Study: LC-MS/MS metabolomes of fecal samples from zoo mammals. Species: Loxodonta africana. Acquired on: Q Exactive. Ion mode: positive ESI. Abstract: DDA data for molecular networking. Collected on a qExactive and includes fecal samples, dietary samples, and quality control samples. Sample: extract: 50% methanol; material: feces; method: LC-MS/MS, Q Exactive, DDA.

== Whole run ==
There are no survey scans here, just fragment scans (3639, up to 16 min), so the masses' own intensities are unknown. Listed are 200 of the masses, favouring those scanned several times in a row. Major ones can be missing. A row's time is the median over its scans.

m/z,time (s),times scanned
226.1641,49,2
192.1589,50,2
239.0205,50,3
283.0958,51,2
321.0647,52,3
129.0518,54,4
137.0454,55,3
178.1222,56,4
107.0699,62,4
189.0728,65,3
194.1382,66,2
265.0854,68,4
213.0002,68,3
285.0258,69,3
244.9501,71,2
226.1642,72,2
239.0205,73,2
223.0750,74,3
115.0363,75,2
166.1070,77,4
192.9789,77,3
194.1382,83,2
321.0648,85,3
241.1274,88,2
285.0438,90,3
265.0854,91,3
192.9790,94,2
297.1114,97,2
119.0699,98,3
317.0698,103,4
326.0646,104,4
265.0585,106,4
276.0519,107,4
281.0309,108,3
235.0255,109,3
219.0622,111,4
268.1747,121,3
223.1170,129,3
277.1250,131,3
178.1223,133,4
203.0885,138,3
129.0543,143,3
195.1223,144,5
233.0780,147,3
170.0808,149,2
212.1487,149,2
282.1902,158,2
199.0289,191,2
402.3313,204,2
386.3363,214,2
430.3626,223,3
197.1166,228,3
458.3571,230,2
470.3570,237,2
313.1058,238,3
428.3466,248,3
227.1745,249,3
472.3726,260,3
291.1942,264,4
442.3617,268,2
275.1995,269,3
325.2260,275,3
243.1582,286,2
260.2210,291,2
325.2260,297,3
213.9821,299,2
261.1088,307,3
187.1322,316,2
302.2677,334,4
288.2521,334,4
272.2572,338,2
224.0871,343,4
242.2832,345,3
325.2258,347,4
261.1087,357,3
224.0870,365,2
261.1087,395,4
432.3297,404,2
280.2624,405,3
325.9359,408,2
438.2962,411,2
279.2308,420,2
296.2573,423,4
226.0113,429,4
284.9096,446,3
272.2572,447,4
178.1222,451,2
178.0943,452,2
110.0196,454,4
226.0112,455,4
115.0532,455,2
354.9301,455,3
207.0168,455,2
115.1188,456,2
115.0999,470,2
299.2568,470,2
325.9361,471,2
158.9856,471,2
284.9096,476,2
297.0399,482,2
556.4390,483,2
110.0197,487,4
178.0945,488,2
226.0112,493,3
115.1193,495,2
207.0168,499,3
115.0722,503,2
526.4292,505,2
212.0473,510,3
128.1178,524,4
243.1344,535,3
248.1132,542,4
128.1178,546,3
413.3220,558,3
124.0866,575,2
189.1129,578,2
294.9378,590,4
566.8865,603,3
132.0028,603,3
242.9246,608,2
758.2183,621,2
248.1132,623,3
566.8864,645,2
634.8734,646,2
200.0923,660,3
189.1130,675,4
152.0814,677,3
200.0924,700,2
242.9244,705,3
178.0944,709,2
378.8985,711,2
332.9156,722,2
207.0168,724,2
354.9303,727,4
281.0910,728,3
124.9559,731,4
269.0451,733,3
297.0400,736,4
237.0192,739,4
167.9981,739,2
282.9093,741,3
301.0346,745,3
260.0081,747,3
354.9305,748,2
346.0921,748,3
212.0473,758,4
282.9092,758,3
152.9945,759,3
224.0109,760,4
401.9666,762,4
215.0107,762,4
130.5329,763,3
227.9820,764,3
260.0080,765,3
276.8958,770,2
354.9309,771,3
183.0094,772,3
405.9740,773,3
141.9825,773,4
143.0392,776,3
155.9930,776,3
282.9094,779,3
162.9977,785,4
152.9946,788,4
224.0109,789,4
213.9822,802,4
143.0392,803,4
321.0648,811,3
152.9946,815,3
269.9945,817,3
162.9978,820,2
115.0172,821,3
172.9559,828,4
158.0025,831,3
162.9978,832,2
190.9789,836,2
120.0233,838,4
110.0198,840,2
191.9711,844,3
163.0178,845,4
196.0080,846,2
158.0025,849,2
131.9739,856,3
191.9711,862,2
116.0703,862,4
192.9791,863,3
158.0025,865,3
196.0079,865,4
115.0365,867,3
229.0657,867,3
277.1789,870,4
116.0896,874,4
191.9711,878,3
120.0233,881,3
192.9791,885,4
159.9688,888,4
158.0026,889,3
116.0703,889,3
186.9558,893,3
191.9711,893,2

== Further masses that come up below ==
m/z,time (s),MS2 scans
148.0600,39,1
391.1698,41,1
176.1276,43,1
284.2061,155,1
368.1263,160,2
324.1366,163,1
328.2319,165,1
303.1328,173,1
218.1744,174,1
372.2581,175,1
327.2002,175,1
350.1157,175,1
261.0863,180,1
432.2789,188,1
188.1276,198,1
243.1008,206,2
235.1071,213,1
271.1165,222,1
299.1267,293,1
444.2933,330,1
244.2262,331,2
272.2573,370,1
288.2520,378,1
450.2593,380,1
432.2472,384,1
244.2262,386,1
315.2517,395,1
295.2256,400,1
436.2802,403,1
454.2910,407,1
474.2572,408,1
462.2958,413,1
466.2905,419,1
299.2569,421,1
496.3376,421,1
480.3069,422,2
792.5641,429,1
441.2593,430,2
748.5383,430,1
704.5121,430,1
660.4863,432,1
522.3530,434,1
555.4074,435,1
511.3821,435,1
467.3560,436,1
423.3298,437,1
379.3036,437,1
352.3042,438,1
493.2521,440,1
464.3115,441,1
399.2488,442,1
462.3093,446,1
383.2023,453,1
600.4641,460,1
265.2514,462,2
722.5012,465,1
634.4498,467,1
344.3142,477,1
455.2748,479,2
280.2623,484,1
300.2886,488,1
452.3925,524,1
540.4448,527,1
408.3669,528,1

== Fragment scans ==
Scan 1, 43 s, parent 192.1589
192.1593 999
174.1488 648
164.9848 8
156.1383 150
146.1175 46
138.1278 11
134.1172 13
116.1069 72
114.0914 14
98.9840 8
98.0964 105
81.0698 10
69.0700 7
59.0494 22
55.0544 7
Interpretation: C9H21NO3, seen as [M+H]+. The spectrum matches Triisopropanolamine, CC(O)CN(CC(C)O)CC(C)O (MSI level 2).

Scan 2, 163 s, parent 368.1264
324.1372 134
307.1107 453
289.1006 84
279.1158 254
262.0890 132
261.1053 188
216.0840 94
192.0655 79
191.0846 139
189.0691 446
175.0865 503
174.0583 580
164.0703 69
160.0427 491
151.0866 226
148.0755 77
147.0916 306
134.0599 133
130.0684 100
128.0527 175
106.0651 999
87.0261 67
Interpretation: Mass differences fit CO2 to 324.1372. [M+H]+ of C16H21N3O5S; a weak lead is CC1(C)SC(C(NC(=O)C(N)c2ccccc2)C(=O)O)NC1C(=O)O or something close to it. Confidence 0.60. Likely class: Carboxylic acids and derivatives.

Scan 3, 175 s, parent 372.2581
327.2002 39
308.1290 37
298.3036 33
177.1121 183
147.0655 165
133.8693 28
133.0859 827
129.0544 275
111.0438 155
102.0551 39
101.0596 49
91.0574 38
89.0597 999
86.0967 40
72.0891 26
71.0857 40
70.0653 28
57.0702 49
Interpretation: Tentatively CCOCCOCCOCCOCCOCCOCCOCCO (C16H34O8, [M+NH4]+). Confidence 0.51. Likely class: Organooxygen compounds. This scan alone may not settle the call.
Structure candidates for C16H34O8 [M+NH4]+, most likely first:
  CCOCCOCCOCCOCCOCCOCCOCCO, p=51%
  none of these, p=49%

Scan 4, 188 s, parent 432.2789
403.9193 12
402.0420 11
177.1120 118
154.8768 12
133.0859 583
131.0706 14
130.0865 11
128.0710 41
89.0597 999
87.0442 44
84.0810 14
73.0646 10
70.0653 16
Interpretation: Likely Nonaethylene glycol, OCCOCCOCCOCCOCCOCCOCCOCCOCCO (C18H38O10, [M+NH4]+). Confidence 0.87. Likely class: Organooxygen compounds.
Structure candidates for C18H38O10 [M+NH4]+, most likely first:
  Nonaethylene glycol, OCCOCCOCCOCCOCCOCCOCCOCCOCCO, p=87%
  none of these, p=13%

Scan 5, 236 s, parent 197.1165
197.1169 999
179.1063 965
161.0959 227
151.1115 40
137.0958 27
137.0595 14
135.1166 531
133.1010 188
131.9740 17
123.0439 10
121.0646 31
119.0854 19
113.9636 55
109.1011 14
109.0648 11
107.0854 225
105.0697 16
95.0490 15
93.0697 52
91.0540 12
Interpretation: Neutral formula C11H16O3 ([M+H]+); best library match Loliolide, SMILES CC1(C)CC(O)CC2(C)OC(=O)C=C12. Class: Benzofurans.

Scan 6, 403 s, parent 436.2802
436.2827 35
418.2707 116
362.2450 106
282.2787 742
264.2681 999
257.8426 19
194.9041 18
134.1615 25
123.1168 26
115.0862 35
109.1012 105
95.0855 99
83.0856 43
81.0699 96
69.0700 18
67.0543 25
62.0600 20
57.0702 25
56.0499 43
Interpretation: Mass differences fit H2O to 418.2707. Tentatively the lipid LPE O-16:2 (C21H42NO6P, [M+H]+). Confidence 0.68.

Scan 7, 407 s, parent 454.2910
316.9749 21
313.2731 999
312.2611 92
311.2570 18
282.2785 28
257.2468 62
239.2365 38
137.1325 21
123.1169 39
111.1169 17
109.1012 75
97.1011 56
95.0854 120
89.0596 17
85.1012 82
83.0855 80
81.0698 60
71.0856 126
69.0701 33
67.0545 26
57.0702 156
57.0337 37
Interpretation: [M+H]+ of LPE 16:0, C21H44NO7P (rule-based lipid annotation). The spectrum gives chain length, not branching or attachment site.

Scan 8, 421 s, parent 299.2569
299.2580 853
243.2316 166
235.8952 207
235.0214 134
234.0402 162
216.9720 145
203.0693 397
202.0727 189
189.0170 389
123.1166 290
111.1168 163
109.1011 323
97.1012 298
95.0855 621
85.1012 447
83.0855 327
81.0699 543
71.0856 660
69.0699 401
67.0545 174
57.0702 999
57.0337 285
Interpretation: Probably MG 15:0, C18H36O4, as [M+H-H2O]+. Confidence 0.78.

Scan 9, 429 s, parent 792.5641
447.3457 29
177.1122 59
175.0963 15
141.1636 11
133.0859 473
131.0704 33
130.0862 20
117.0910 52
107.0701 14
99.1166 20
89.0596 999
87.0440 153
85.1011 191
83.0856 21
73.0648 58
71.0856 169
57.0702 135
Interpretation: [M+NH4]+ of C38H78O15; probably CCCCCCCCCCOCCOCCOCCOCCOCCOCCOCCOCCOCCOCCOCCOCCOCCOCCO or a near isomer. Confidence 0.71. Likely class: Organooxygen compounds.

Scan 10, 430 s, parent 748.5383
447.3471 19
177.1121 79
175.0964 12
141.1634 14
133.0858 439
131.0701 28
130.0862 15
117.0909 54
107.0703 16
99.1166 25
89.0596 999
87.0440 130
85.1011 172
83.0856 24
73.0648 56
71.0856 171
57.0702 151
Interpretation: [M+NH4]+ of C36H74O14; a weak lead is CCCCCCCCCCOCCOCCOCCOCCOCCOCCOCCOCCOCCOCCOCCOCCOCCO or something close to it. Confidence 0.61. Likely class: Organooxygen compounds.

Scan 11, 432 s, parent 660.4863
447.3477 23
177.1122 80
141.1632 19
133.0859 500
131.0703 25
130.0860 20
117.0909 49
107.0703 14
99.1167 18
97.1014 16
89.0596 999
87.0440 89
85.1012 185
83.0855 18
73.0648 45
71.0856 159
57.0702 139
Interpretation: [M+NH4]+ of C32H66O12; a weak lead is CCCCCCCCCCOCCOCCOCCOCCOCCOCCOCCOCCOCCOCCOCCO or something close to it. Confidence 0.61. Likely class: Organooxygen compounds.

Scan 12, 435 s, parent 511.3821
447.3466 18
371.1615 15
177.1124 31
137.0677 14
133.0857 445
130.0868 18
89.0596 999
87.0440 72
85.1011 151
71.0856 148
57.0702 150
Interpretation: [M+H]+ of C26H54O9; a weak lead is CCCCCCCCCCOCCOCCOCCOCCOCCOCCOCCOCCO or something close to it. Confidence 0.62. Likely class: Organooxygen compounds.

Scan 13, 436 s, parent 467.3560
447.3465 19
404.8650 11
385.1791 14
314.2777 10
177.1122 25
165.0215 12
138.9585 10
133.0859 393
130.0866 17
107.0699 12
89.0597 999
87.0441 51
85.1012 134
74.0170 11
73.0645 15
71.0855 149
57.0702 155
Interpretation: [M+H]+ of C24H50O8; a weak lead is CCCCCCCCCCOCCOCCOCCOCCOCCOCCOCCO or something close to it. Confidence 0.56. Likely class: Organooxygen compounds.

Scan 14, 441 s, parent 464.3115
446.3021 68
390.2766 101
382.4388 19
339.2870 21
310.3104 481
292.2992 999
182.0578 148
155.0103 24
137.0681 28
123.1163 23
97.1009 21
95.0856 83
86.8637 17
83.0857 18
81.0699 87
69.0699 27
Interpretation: Level 3: C23H46NO6P | [M+H]+ | LPE O-18:2 or isomer. Double-bond position and branching are not determined. Class: ether lysophosphatidylethanolamine.

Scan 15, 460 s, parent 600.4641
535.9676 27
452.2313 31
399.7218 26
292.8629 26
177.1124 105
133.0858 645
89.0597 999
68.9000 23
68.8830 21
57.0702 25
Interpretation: [M+NH4]+ of C30H62O10; probably Polidocanol, CCCCCCCCCCCCOCCOCCOCCOCCOCCOCCOCCOCCOCCO or a near isomer. Confidence 0.87. Likely class: Organooxygen compounds.

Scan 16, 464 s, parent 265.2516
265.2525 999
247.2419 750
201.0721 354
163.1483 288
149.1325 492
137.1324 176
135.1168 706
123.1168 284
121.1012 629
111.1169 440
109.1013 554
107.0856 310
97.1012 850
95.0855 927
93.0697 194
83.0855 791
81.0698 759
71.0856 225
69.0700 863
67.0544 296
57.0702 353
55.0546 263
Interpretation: [M+H-H2O]+ of FA 18:1, C18H34O2; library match, given at the level the spectrum supports. (fatty acid)

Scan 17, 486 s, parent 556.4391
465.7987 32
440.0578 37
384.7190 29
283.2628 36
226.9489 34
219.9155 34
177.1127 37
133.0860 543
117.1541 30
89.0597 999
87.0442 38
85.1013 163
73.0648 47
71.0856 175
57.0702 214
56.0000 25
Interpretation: [M+NH4]+ of C28H58O9; probably Octaethylene glycol monododecyl ether, CCCCCCCCCCCCOCCOCCOCCOCCOCCOCCOCCOCCO or a near isomer. Confidence 0.74. Likely class: Organooxygen compounds.

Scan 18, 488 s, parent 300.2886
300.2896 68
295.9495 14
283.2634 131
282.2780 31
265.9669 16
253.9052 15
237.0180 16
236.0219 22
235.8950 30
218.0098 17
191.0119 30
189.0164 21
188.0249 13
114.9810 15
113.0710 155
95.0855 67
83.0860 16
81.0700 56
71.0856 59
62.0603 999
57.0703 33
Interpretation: [M+H]+ of NAE 16:0, C18H37NO2 (rule-based lipid annotation).

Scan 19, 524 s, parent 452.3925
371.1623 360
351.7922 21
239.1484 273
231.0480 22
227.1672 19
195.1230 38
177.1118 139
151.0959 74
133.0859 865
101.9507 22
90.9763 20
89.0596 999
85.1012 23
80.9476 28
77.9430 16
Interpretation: [M+NH4]+ of C24H50O6; a weak lead is CCCCCCCCCCCCCCOCCOCCOCCOCCOCCO or something close to it. Confidence 0.64. Likely class: Organooxygen compounds.

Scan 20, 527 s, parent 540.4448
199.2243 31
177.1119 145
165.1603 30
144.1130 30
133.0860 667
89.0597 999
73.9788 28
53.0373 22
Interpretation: [M+NH4]+ of C28H58O8; a weak lead is CCCCCCCCCCCCCCOCCOCCOCCOCCOCCOCCOCCO or something close to it. Confidence 0.58. Likely class: Organooxygen compounds.

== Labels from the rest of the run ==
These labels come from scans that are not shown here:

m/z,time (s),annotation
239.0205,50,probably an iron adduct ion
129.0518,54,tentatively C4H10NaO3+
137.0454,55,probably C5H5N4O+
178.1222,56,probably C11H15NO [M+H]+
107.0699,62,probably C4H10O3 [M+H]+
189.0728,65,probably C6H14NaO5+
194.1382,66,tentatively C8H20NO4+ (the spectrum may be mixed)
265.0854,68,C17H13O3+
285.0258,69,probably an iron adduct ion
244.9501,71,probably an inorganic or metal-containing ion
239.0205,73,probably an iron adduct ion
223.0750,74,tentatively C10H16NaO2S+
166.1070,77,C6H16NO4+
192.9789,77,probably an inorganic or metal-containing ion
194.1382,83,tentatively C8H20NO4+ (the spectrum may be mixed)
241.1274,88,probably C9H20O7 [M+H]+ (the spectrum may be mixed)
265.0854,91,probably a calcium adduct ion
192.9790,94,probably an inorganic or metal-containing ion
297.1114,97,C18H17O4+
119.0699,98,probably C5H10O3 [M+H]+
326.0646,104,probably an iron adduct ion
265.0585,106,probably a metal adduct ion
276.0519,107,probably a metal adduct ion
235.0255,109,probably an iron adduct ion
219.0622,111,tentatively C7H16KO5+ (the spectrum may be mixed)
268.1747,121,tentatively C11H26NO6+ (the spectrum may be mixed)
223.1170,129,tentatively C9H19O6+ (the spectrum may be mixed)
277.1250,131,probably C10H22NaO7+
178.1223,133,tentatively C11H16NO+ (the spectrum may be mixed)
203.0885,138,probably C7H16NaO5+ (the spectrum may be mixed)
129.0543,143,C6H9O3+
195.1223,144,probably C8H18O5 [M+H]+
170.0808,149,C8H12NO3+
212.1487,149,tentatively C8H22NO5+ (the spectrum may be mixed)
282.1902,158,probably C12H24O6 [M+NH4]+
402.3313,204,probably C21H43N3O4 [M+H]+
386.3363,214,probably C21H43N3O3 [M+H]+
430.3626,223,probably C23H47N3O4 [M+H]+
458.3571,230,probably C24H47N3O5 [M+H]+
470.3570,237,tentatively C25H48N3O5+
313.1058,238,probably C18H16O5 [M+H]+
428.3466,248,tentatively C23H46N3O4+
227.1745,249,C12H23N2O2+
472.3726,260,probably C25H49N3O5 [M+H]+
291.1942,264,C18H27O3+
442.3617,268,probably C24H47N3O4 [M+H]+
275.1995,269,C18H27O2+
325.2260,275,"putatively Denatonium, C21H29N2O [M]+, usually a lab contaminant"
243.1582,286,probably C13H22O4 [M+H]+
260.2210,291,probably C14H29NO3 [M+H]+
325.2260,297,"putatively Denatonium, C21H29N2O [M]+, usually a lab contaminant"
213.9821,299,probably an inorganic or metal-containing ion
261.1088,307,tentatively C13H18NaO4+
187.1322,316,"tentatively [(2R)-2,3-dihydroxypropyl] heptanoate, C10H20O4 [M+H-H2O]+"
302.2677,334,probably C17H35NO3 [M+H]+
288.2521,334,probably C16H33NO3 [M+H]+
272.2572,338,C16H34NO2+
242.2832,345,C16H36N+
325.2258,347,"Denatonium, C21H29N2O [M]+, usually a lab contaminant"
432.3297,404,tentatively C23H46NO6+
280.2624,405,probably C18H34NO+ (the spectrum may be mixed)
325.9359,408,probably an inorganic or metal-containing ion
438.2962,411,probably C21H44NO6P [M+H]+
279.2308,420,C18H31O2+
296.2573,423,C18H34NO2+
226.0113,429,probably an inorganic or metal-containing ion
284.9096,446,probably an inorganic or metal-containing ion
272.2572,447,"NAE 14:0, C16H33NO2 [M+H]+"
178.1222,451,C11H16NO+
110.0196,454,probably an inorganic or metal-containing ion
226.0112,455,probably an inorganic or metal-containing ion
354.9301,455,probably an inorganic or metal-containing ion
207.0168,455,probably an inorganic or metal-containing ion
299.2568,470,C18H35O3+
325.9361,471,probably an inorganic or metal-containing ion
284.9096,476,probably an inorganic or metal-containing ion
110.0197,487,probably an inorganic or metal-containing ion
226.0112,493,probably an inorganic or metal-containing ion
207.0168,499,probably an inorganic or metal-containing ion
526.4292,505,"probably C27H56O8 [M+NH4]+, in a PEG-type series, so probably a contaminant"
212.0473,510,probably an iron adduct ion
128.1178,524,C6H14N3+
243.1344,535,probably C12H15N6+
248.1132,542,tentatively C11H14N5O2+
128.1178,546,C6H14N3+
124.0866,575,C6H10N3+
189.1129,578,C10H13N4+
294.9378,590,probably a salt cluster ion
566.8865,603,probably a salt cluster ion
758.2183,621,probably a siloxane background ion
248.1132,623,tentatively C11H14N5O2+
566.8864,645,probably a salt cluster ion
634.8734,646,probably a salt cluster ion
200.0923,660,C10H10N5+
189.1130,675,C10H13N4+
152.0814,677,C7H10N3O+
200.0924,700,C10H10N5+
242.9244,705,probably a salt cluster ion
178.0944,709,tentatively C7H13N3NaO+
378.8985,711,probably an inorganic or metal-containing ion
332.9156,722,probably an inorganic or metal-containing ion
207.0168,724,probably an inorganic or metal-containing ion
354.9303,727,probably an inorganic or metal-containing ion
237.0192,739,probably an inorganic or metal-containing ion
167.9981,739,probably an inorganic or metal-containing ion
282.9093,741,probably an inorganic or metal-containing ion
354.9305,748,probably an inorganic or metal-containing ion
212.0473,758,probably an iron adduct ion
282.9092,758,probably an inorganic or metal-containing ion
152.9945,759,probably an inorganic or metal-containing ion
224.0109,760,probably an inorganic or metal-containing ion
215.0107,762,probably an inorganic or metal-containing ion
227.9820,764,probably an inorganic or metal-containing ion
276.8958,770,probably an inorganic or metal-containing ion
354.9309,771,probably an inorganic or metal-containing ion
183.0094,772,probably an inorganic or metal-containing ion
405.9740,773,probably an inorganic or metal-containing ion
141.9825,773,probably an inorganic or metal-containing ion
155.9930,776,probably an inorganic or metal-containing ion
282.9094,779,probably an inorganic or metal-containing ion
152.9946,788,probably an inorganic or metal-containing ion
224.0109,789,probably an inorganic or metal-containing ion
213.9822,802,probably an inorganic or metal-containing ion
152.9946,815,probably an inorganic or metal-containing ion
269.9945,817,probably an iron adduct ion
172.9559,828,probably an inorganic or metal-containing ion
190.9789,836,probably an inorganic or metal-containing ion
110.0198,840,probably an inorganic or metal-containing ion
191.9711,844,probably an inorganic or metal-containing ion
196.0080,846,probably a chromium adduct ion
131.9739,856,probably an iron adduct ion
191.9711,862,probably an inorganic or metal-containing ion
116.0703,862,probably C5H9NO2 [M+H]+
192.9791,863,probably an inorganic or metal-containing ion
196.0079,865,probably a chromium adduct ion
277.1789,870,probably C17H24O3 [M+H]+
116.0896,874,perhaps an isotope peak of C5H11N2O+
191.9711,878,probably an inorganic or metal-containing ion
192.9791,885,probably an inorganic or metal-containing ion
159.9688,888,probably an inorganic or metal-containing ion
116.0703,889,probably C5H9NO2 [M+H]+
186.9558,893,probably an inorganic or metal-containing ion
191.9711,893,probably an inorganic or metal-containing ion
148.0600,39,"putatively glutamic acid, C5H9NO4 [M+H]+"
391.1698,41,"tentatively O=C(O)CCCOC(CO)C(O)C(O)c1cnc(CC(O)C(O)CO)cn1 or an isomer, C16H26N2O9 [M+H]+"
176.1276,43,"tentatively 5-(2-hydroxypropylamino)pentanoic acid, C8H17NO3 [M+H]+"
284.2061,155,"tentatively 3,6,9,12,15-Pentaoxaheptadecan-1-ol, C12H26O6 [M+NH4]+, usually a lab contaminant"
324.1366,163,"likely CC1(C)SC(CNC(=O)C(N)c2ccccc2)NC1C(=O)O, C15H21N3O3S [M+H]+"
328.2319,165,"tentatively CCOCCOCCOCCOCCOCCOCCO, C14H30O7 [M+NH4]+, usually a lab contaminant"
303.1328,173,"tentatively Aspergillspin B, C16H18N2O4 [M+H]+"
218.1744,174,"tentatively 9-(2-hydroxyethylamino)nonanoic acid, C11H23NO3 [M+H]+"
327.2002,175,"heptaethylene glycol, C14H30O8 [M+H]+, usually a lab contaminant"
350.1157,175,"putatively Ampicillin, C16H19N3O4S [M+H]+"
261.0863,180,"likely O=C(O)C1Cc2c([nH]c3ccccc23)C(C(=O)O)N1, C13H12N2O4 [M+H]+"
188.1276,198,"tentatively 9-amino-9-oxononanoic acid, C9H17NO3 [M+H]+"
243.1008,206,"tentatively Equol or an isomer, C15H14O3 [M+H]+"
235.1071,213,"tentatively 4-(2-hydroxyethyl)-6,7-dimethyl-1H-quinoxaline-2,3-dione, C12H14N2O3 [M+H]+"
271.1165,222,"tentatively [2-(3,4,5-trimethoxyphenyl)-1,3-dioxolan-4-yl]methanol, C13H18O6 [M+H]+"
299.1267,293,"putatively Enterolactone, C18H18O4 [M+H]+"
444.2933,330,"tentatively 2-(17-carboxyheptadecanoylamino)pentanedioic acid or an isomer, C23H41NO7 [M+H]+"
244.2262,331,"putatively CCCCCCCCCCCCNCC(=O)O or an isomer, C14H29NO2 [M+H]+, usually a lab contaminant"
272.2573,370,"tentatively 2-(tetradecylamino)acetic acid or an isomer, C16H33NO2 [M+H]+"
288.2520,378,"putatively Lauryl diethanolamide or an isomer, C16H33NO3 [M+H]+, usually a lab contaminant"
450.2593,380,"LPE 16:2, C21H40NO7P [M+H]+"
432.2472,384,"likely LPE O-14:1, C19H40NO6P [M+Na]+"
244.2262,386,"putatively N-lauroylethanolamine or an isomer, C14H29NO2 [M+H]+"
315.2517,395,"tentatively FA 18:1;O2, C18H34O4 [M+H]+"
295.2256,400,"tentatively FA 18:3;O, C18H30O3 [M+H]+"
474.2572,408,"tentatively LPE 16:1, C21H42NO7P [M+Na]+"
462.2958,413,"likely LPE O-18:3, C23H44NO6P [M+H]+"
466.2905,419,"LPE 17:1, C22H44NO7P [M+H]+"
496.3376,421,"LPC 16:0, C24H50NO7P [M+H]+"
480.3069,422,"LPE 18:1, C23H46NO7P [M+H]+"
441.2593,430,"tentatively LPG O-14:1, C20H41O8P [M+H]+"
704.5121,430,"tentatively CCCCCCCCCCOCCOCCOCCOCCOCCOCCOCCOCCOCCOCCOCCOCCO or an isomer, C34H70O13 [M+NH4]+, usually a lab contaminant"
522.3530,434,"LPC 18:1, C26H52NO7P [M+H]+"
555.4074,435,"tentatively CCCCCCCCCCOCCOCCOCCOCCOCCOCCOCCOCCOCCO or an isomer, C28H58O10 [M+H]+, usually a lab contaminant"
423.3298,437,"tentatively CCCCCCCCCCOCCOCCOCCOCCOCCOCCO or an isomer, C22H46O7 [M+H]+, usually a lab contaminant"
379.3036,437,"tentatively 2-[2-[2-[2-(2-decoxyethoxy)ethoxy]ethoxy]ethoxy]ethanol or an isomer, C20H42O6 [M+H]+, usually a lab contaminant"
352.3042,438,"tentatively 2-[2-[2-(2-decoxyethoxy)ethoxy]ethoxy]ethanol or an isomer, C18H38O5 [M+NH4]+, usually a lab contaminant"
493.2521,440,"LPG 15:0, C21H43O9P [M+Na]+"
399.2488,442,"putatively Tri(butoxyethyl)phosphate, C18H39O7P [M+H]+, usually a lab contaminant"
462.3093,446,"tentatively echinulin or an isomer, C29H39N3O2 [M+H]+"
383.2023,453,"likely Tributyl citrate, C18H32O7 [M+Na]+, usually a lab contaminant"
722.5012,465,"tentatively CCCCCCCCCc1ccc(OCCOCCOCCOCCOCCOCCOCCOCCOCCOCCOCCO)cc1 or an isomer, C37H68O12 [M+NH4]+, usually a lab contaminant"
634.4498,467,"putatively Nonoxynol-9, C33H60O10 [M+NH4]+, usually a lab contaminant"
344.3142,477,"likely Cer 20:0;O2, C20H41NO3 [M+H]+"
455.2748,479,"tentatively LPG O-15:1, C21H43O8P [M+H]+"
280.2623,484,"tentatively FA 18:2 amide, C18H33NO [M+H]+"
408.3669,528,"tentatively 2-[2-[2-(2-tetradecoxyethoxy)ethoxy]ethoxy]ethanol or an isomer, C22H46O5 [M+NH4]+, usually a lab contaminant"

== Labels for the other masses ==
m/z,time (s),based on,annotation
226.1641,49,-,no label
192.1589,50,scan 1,"putatively Triisopropanolamine, C9H21NO3 [M+H]+, usually a lab contaminant"
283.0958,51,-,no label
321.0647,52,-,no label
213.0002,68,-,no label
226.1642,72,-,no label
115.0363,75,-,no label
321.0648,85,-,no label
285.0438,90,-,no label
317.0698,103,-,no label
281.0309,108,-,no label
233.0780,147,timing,probably [M+K]+ of the molecule that gives 195.1223 (C8H18O5)
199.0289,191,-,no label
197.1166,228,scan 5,"putatively Loliolide, C11H16O3 [M+H]+"
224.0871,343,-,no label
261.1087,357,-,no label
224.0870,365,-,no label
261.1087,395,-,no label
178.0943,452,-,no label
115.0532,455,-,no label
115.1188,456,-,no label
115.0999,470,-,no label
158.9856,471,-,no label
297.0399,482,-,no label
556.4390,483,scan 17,"likely Octaethylene glycol monododecyl ether or an isomer, C28H58O9 [M+NH4]+, usually a lab contaminant"
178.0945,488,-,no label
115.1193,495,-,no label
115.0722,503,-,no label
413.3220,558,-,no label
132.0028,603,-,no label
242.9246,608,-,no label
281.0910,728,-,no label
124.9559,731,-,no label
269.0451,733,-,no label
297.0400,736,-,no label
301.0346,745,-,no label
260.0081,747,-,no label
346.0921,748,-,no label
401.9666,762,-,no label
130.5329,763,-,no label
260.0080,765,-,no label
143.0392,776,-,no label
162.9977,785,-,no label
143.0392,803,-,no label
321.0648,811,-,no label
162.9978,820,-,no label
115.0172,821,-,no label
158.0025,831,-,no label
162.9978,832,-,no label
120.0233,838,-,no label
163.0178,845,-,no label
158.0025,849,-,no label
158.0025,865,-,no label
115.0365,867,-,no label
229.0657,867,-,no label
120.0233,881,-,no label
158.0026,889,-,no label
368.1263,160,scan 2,"tentatively CC1(C)SC(C(NC(=O)C(N)c2ccccc2)C(=O)O)NC1C(=O)O or an isomer, C16H21N3O5S [M+H]+"
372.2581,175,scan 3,"tentatively CCOCCOCCOCCOCCOCCOCCOCCO, C16H34O8 [M+NH4]+, usually a lab contaminant"
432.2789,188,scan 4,"likely Nonaethylene glycol, C18H38O10 [M+NH4]+, usually a lab contaminant"
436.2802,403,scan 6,"tentatively LPE O-16:2, C21H42NO6P [M+H]+"
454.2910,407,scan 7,"LPE 16:0, C21H44NO7P [M+H]+"
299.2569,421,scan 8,"likely MG 15:0, C18H36O4 [M+H-H2O]+"
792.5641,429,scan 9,"likely CCCCCCCCCCOCCOCCOCCOCCOCCOCCOCCOCCOCCOCCOCCOCCOCCOCCO or an isomer, C38H78O15 [M+NH4]+, usually a lab contaminant"
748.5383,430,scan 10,"tentatively CCCCCCCCCCOCCOCCOCCOCCOCCOCCOCCOCCOCCOCCOCCOCCOCCO or an isomer, C36H74O14 [M+NH4]+, usually a lab contaminant"
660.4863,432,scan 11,"tentatively CCCCCCCCCCOCCOCCOCCOCCOCCOCCOCCOCCOCCOCCOCCO or an isomer, C32H66O12 [M+NH4]+, usually a lab contaminant"
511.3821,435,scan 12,"tentatively CCCCCCCCCCOCCOCCOCCOCCOCCOCCOCCOCCO or an isomer, C26H54O9 [M+H]+, usually a lab contaminant"
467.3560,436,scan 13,"tentatively CCCCCCCCCCOCCOCCOCCOCCOCCOCCOCCO or an isomer, C24H50O8 [M+H]+, usually a lab contaminant"
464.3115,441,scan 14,"tentatively LPE O-18:2 or an isomer, C23H46NO6P [M+H]+"
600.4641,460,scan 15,"likely Polidocanol or an isomer, C30H62O10 [M+NH4]+, usually a lab contaminant"
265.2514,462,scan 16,"putatively FA 18:1, C18H34O2 [M+H-H2O]+"
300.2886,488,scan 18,"NAE 16:0, C18H37NO2 [M+H]+"
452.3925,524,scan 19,"tentatively CCCCCCCCCCCCCCOCCOCCOCCOCCOCCO or an isomer, C24H50O6 [M+NH4]+, usually a lab contaminant"
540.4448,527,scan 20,"tentatively CCCCCCCCCCCCCCOCCOCCOCCOCCOCCOCCOCCO or an isomer, C28H58O8 [M+NH4]+, usually a lab contaminant"

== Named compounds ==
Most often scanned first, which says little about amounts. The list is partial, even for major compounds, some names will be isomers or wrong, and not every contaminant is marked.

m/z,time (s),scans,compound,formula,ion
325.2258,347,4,"Denatonium, usually a lab contaminant",C21H29N2O,[M]+
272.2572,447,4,NAE 14:0,C16H33NO2,[M+H]+
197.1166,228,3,putatively Loliolide,C11H16O3,[M+H]+
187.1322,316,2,"tentatively [(2R)-2,3-dihydroxypropyl] heptanoate",C10H20O4,[M+H-H2O]+
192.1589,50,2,"putatively Triisopropanolamine, usually a lab contaminant",C9H21NO3,[M+H]+
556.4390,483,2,"likely Octaethylene glycol monododecyl ether or an isomer, usually a lab contaminant",C28H58O9,[M+NH4]+
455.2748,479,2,tentatively LPG O-15:1,C21H43O8P,[M+H]+
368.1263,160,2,tentatively CC1(C)SC(C(NC(=O)C(N)c2ccccc2)C(=O)O)NC1C(=O)O or an isomer,C16H21N3O5S,[M+H]+
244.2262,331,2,"putatively CCCCCCCCCCCCNCC(=O)O or an isomer, usually a lab contaminant",C14H29NO2,[M+H]+
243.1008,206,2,tentatively Equol or an isomer,C15H14O3,[M+H]+
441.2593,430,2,tentatively LPG O-14:1,C20H41O8P,[M+H]+
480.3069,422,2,LPE 18:1,C23H46NO7P,[M+H]+
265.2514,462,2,putatively FA 18:1,C18H34O2,[M+H-H2O]+
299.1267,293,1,putatively Enterolactone,C18H18O4,[M+H]+
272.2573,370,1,tentatively 2-(tetradecylamino)acetic acid or an isomer,C16H33NO2,[M+H]+
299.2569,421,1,likely MG 15:0,C18H36O4,[M+H-H2O]+
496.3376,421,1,LPC 16:0,C24H50NO7P,[M+H]+
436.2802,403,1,tentatively LPE O-16:2,C21H42NO6P,[M+H]+
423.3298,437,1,"tentatively CCCCCCCCCCOCCOCCOCCOCCOCCOCCO or an isomer, usually a lab contaminant",C22H46O7,[M+H]+
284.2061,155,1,"tentatively 3,6,9,12,15-Pentaoxaheptadecan-1-ol, usually a lab contaminant",C12H26O6,[M+NH4]+
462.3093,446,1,tentatively echinulin or an isomer,C29H39N3O2,[M+H]+
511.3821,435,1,"tentatively CCCCCCCCCCOCCOCCOCCOCCOCCOCCOCCOCCO or an isomer, usually a lab contaminant",C26H54O9,[M+H]+
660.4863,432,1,"tentatively CCCCCCCCCCOCCOCCOCCOCCOCCOCCOCCOCCOCCOCCOCCO or an isomer, usually a lab contaminant",C32H66O12,[M+NH4]+
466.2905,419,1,LPE 17:1,C22H44NO7P,[M+H]+
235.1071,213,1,"tentatively 4-(2-hydroxyethyl)-6,7-dimethyl-1H-quinoxaline-2,3-dione",C12H14N2O3,[M+H]+
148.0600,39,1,putatively glutamic acid,C5H9NO4,[M+H]+
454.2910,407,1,LPE 16:0,C21H44NO7P,[M+H]+
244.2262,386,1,putatively N-lauroylethanolamine or an isomer,C14H29NO2,[M+H]+
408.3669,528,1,"tentatively 2-[2-[2-(2-tetradecoxyethoxy)ethoxy]ethoxy]ethanol or an isomer, usually a lab contaminant",C22H46O5,[M+NH4]+
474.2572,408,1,tentatively LPE 16:1,C21H42NO7P,[M+Na]+
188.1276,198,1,tentatively 9-amino-9-oxononanoic acid,C9H17NO3,[M+H]+
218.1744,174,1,tentatively 9-(2-hydroxyethylamino)nonanoic acid,C11H23NO3,[M+H]+
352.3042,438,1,"tentatively 2-[2-[2-(2-decoxyethoxy)ethoxy]ethoxy]ethanol or an isomer, usually a lab contaminant",C18H38O5,[M+NH4]+
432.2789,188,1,"likely Nonaethylene glycol, usually a lab contaminant",C18H38O10,[M+NH4]+
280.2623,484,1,tentatively FA 18:2 amide,C18H33NO,[M+H]+
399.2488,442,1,"putatively Tri(butoxyethyl)phosphate, usually a lab contaminant",C18H39O7P,[M+H]+
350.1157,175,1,putatively Ampicillin,C16H19N3O4S,[M+H]+
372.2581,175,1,"tentatively CCOCCOCCOCCOCCOCCOCCOCCO, usually a lab contaminant",C16H34O8,[M+NH4]+
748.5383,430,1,"tentatively CCCCCCCCCCOCCOCCOCCOCCOCCOCCOCCOCCOCCOCCOCCOCCOCCO or an isomer, usually a lab contaminant",C36H74O14,[M+NH4]+
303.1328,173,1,tentatively Aspergillspin B,C16H18N2O4,[M+H]+
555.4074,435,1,"tentatively CCCCCCCCCCOCCOCCOCCOCCOCCOCCOCCOCCOCCO or an isomer, usually a lab contaminant",C28H58O10,[M+H]+
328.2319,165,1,"tentatively CCOCCOCCOCCOCCOCCOCCO, usually a lab contaminant",C14H30O7,[M+NH4]+
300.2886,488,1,NAE 16:0,C18H37NO2,[M+H]+
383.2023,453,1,"likely Tributyl citrate, usually a lab contaminant",C18H32O7,[M+Na]+
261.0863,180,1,likely O=C(O)C1Cc2c([nH]c3ccccc23)C(C(=O)O)N1,C13H12N2O4,[M+H]+
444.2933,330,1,tentatively 2-(17-carboxyheptadecanoylamino)pentanedioic acid or an isomer,C23H41NO7,[M+H]+
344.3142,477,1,likely Cer 20:0;O2,C20H41NO3,[M+H]+
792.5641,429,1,"likely CCCCCCCCCCOCCOCCOCCOCCOCCOCCOCCOCCOCCOCCOCCOCCOCCOCCO or an isomer, usually a lab contaminant",C38H78O15,[M+NH4]+
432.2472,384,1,likely LPE O-14:1,C19H40NO6P,[M+Na]+
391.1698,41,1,tentatively O=C(O)CCCOC(CO)C(O)C(O)c1cnc(CC(O)C(O)CO)cn1 or an isomer,C16H26N2O9,[M+H]+
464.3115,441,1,tentatively LPE O-18:2 or an isomer,C23H46NO6P,[M+H]+
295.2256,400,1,tentatively FA 18:3;O,C18H30O3,[M+H]+
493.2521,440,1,LPG 15:0,C21H43O9P,[M+Na]+
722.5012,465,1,"tentatively CCCCCCCCCc1ccc(OCCOCCOCCOCCOCCOCCOCCOCCOCCOCCOCCO)cc1 or an isomer, usually a lab contaminant",C37H68O12,[M+NH4]+
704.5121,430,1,"tentatively CCCCCCCCCCOCCOCCOCCOCCOCCOCCOCCOCCOCCOCCOCCOCCO or an isomer, usually a lab contaminant",C34H70O13,[M+NH4]+
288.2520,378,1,"putatively Lauryl diethanolamide or an isomer, usually a lab contaminant",C16H33NO3,[M+H]+
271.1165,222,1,"tentatively [2-(3,4,5-trimethoxyphenyl)-1,3-dioxolan-4-yl]methanol",C13H18O6,[M+H]+
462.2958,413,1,likely LPE O-18:3,C23H44NO6P,[M+H]+
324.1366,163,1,likely CC1(C)SC(CNC(=O)C(N)c2ccccc2)NC1C(=O)O,C15H21N3O3S,[M+H]+
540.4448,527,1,"tentatively CCCCCCCCCCCCCCOCCOCCOCCOCCOCCOCCOCCO or an isomer, usually a lab contaminant",C28H58O8,[M+NH4]+
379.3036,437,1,"tentatively 2-[2-[2-[2-(2-decoxyethoxy)ethoxy]ethoxy]ethoxy]ethanol or an isomer, usually a lab contaminant",C20H42O6,[M+H]+
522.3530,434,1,LPC 18:1,C26H52NO7P,[M+H]+
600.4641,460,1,"likely Polidocanol or an isomer, usually a lab contaminant",C30H62O10,[M+NH4]+
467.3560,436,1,"tentatively CCCCCCCCCCOCCOCCOCCOCCOCCOCCOCCO or an isomer, usually a lab contaminant",C24H50O8,[M+H]+
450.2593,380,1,LPE 16:2,C21H40NO7P,[M+H]+
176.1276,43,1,tentatively 5-(2-hydroxypropylamino)pentanoic acid,C8H17NO3,[M+H]+
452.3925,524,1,"tentatively CCCCCCCCCCCCCCOCCOCCOCCOCCOCCO or an isomer, usually a lab contaminant",C24H50O6,[M+NH4]+
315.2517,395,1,tentatively FA 18:1;O2,C18H34O4,[M+H]+
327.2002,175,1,"heptaethylene glycol, usually a lab contaminant",C14H30O8,[M+H]+
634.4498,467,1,"putatively Nonoxynol-9, usually a lab contaminant",C33H60O10,[M+NH4]+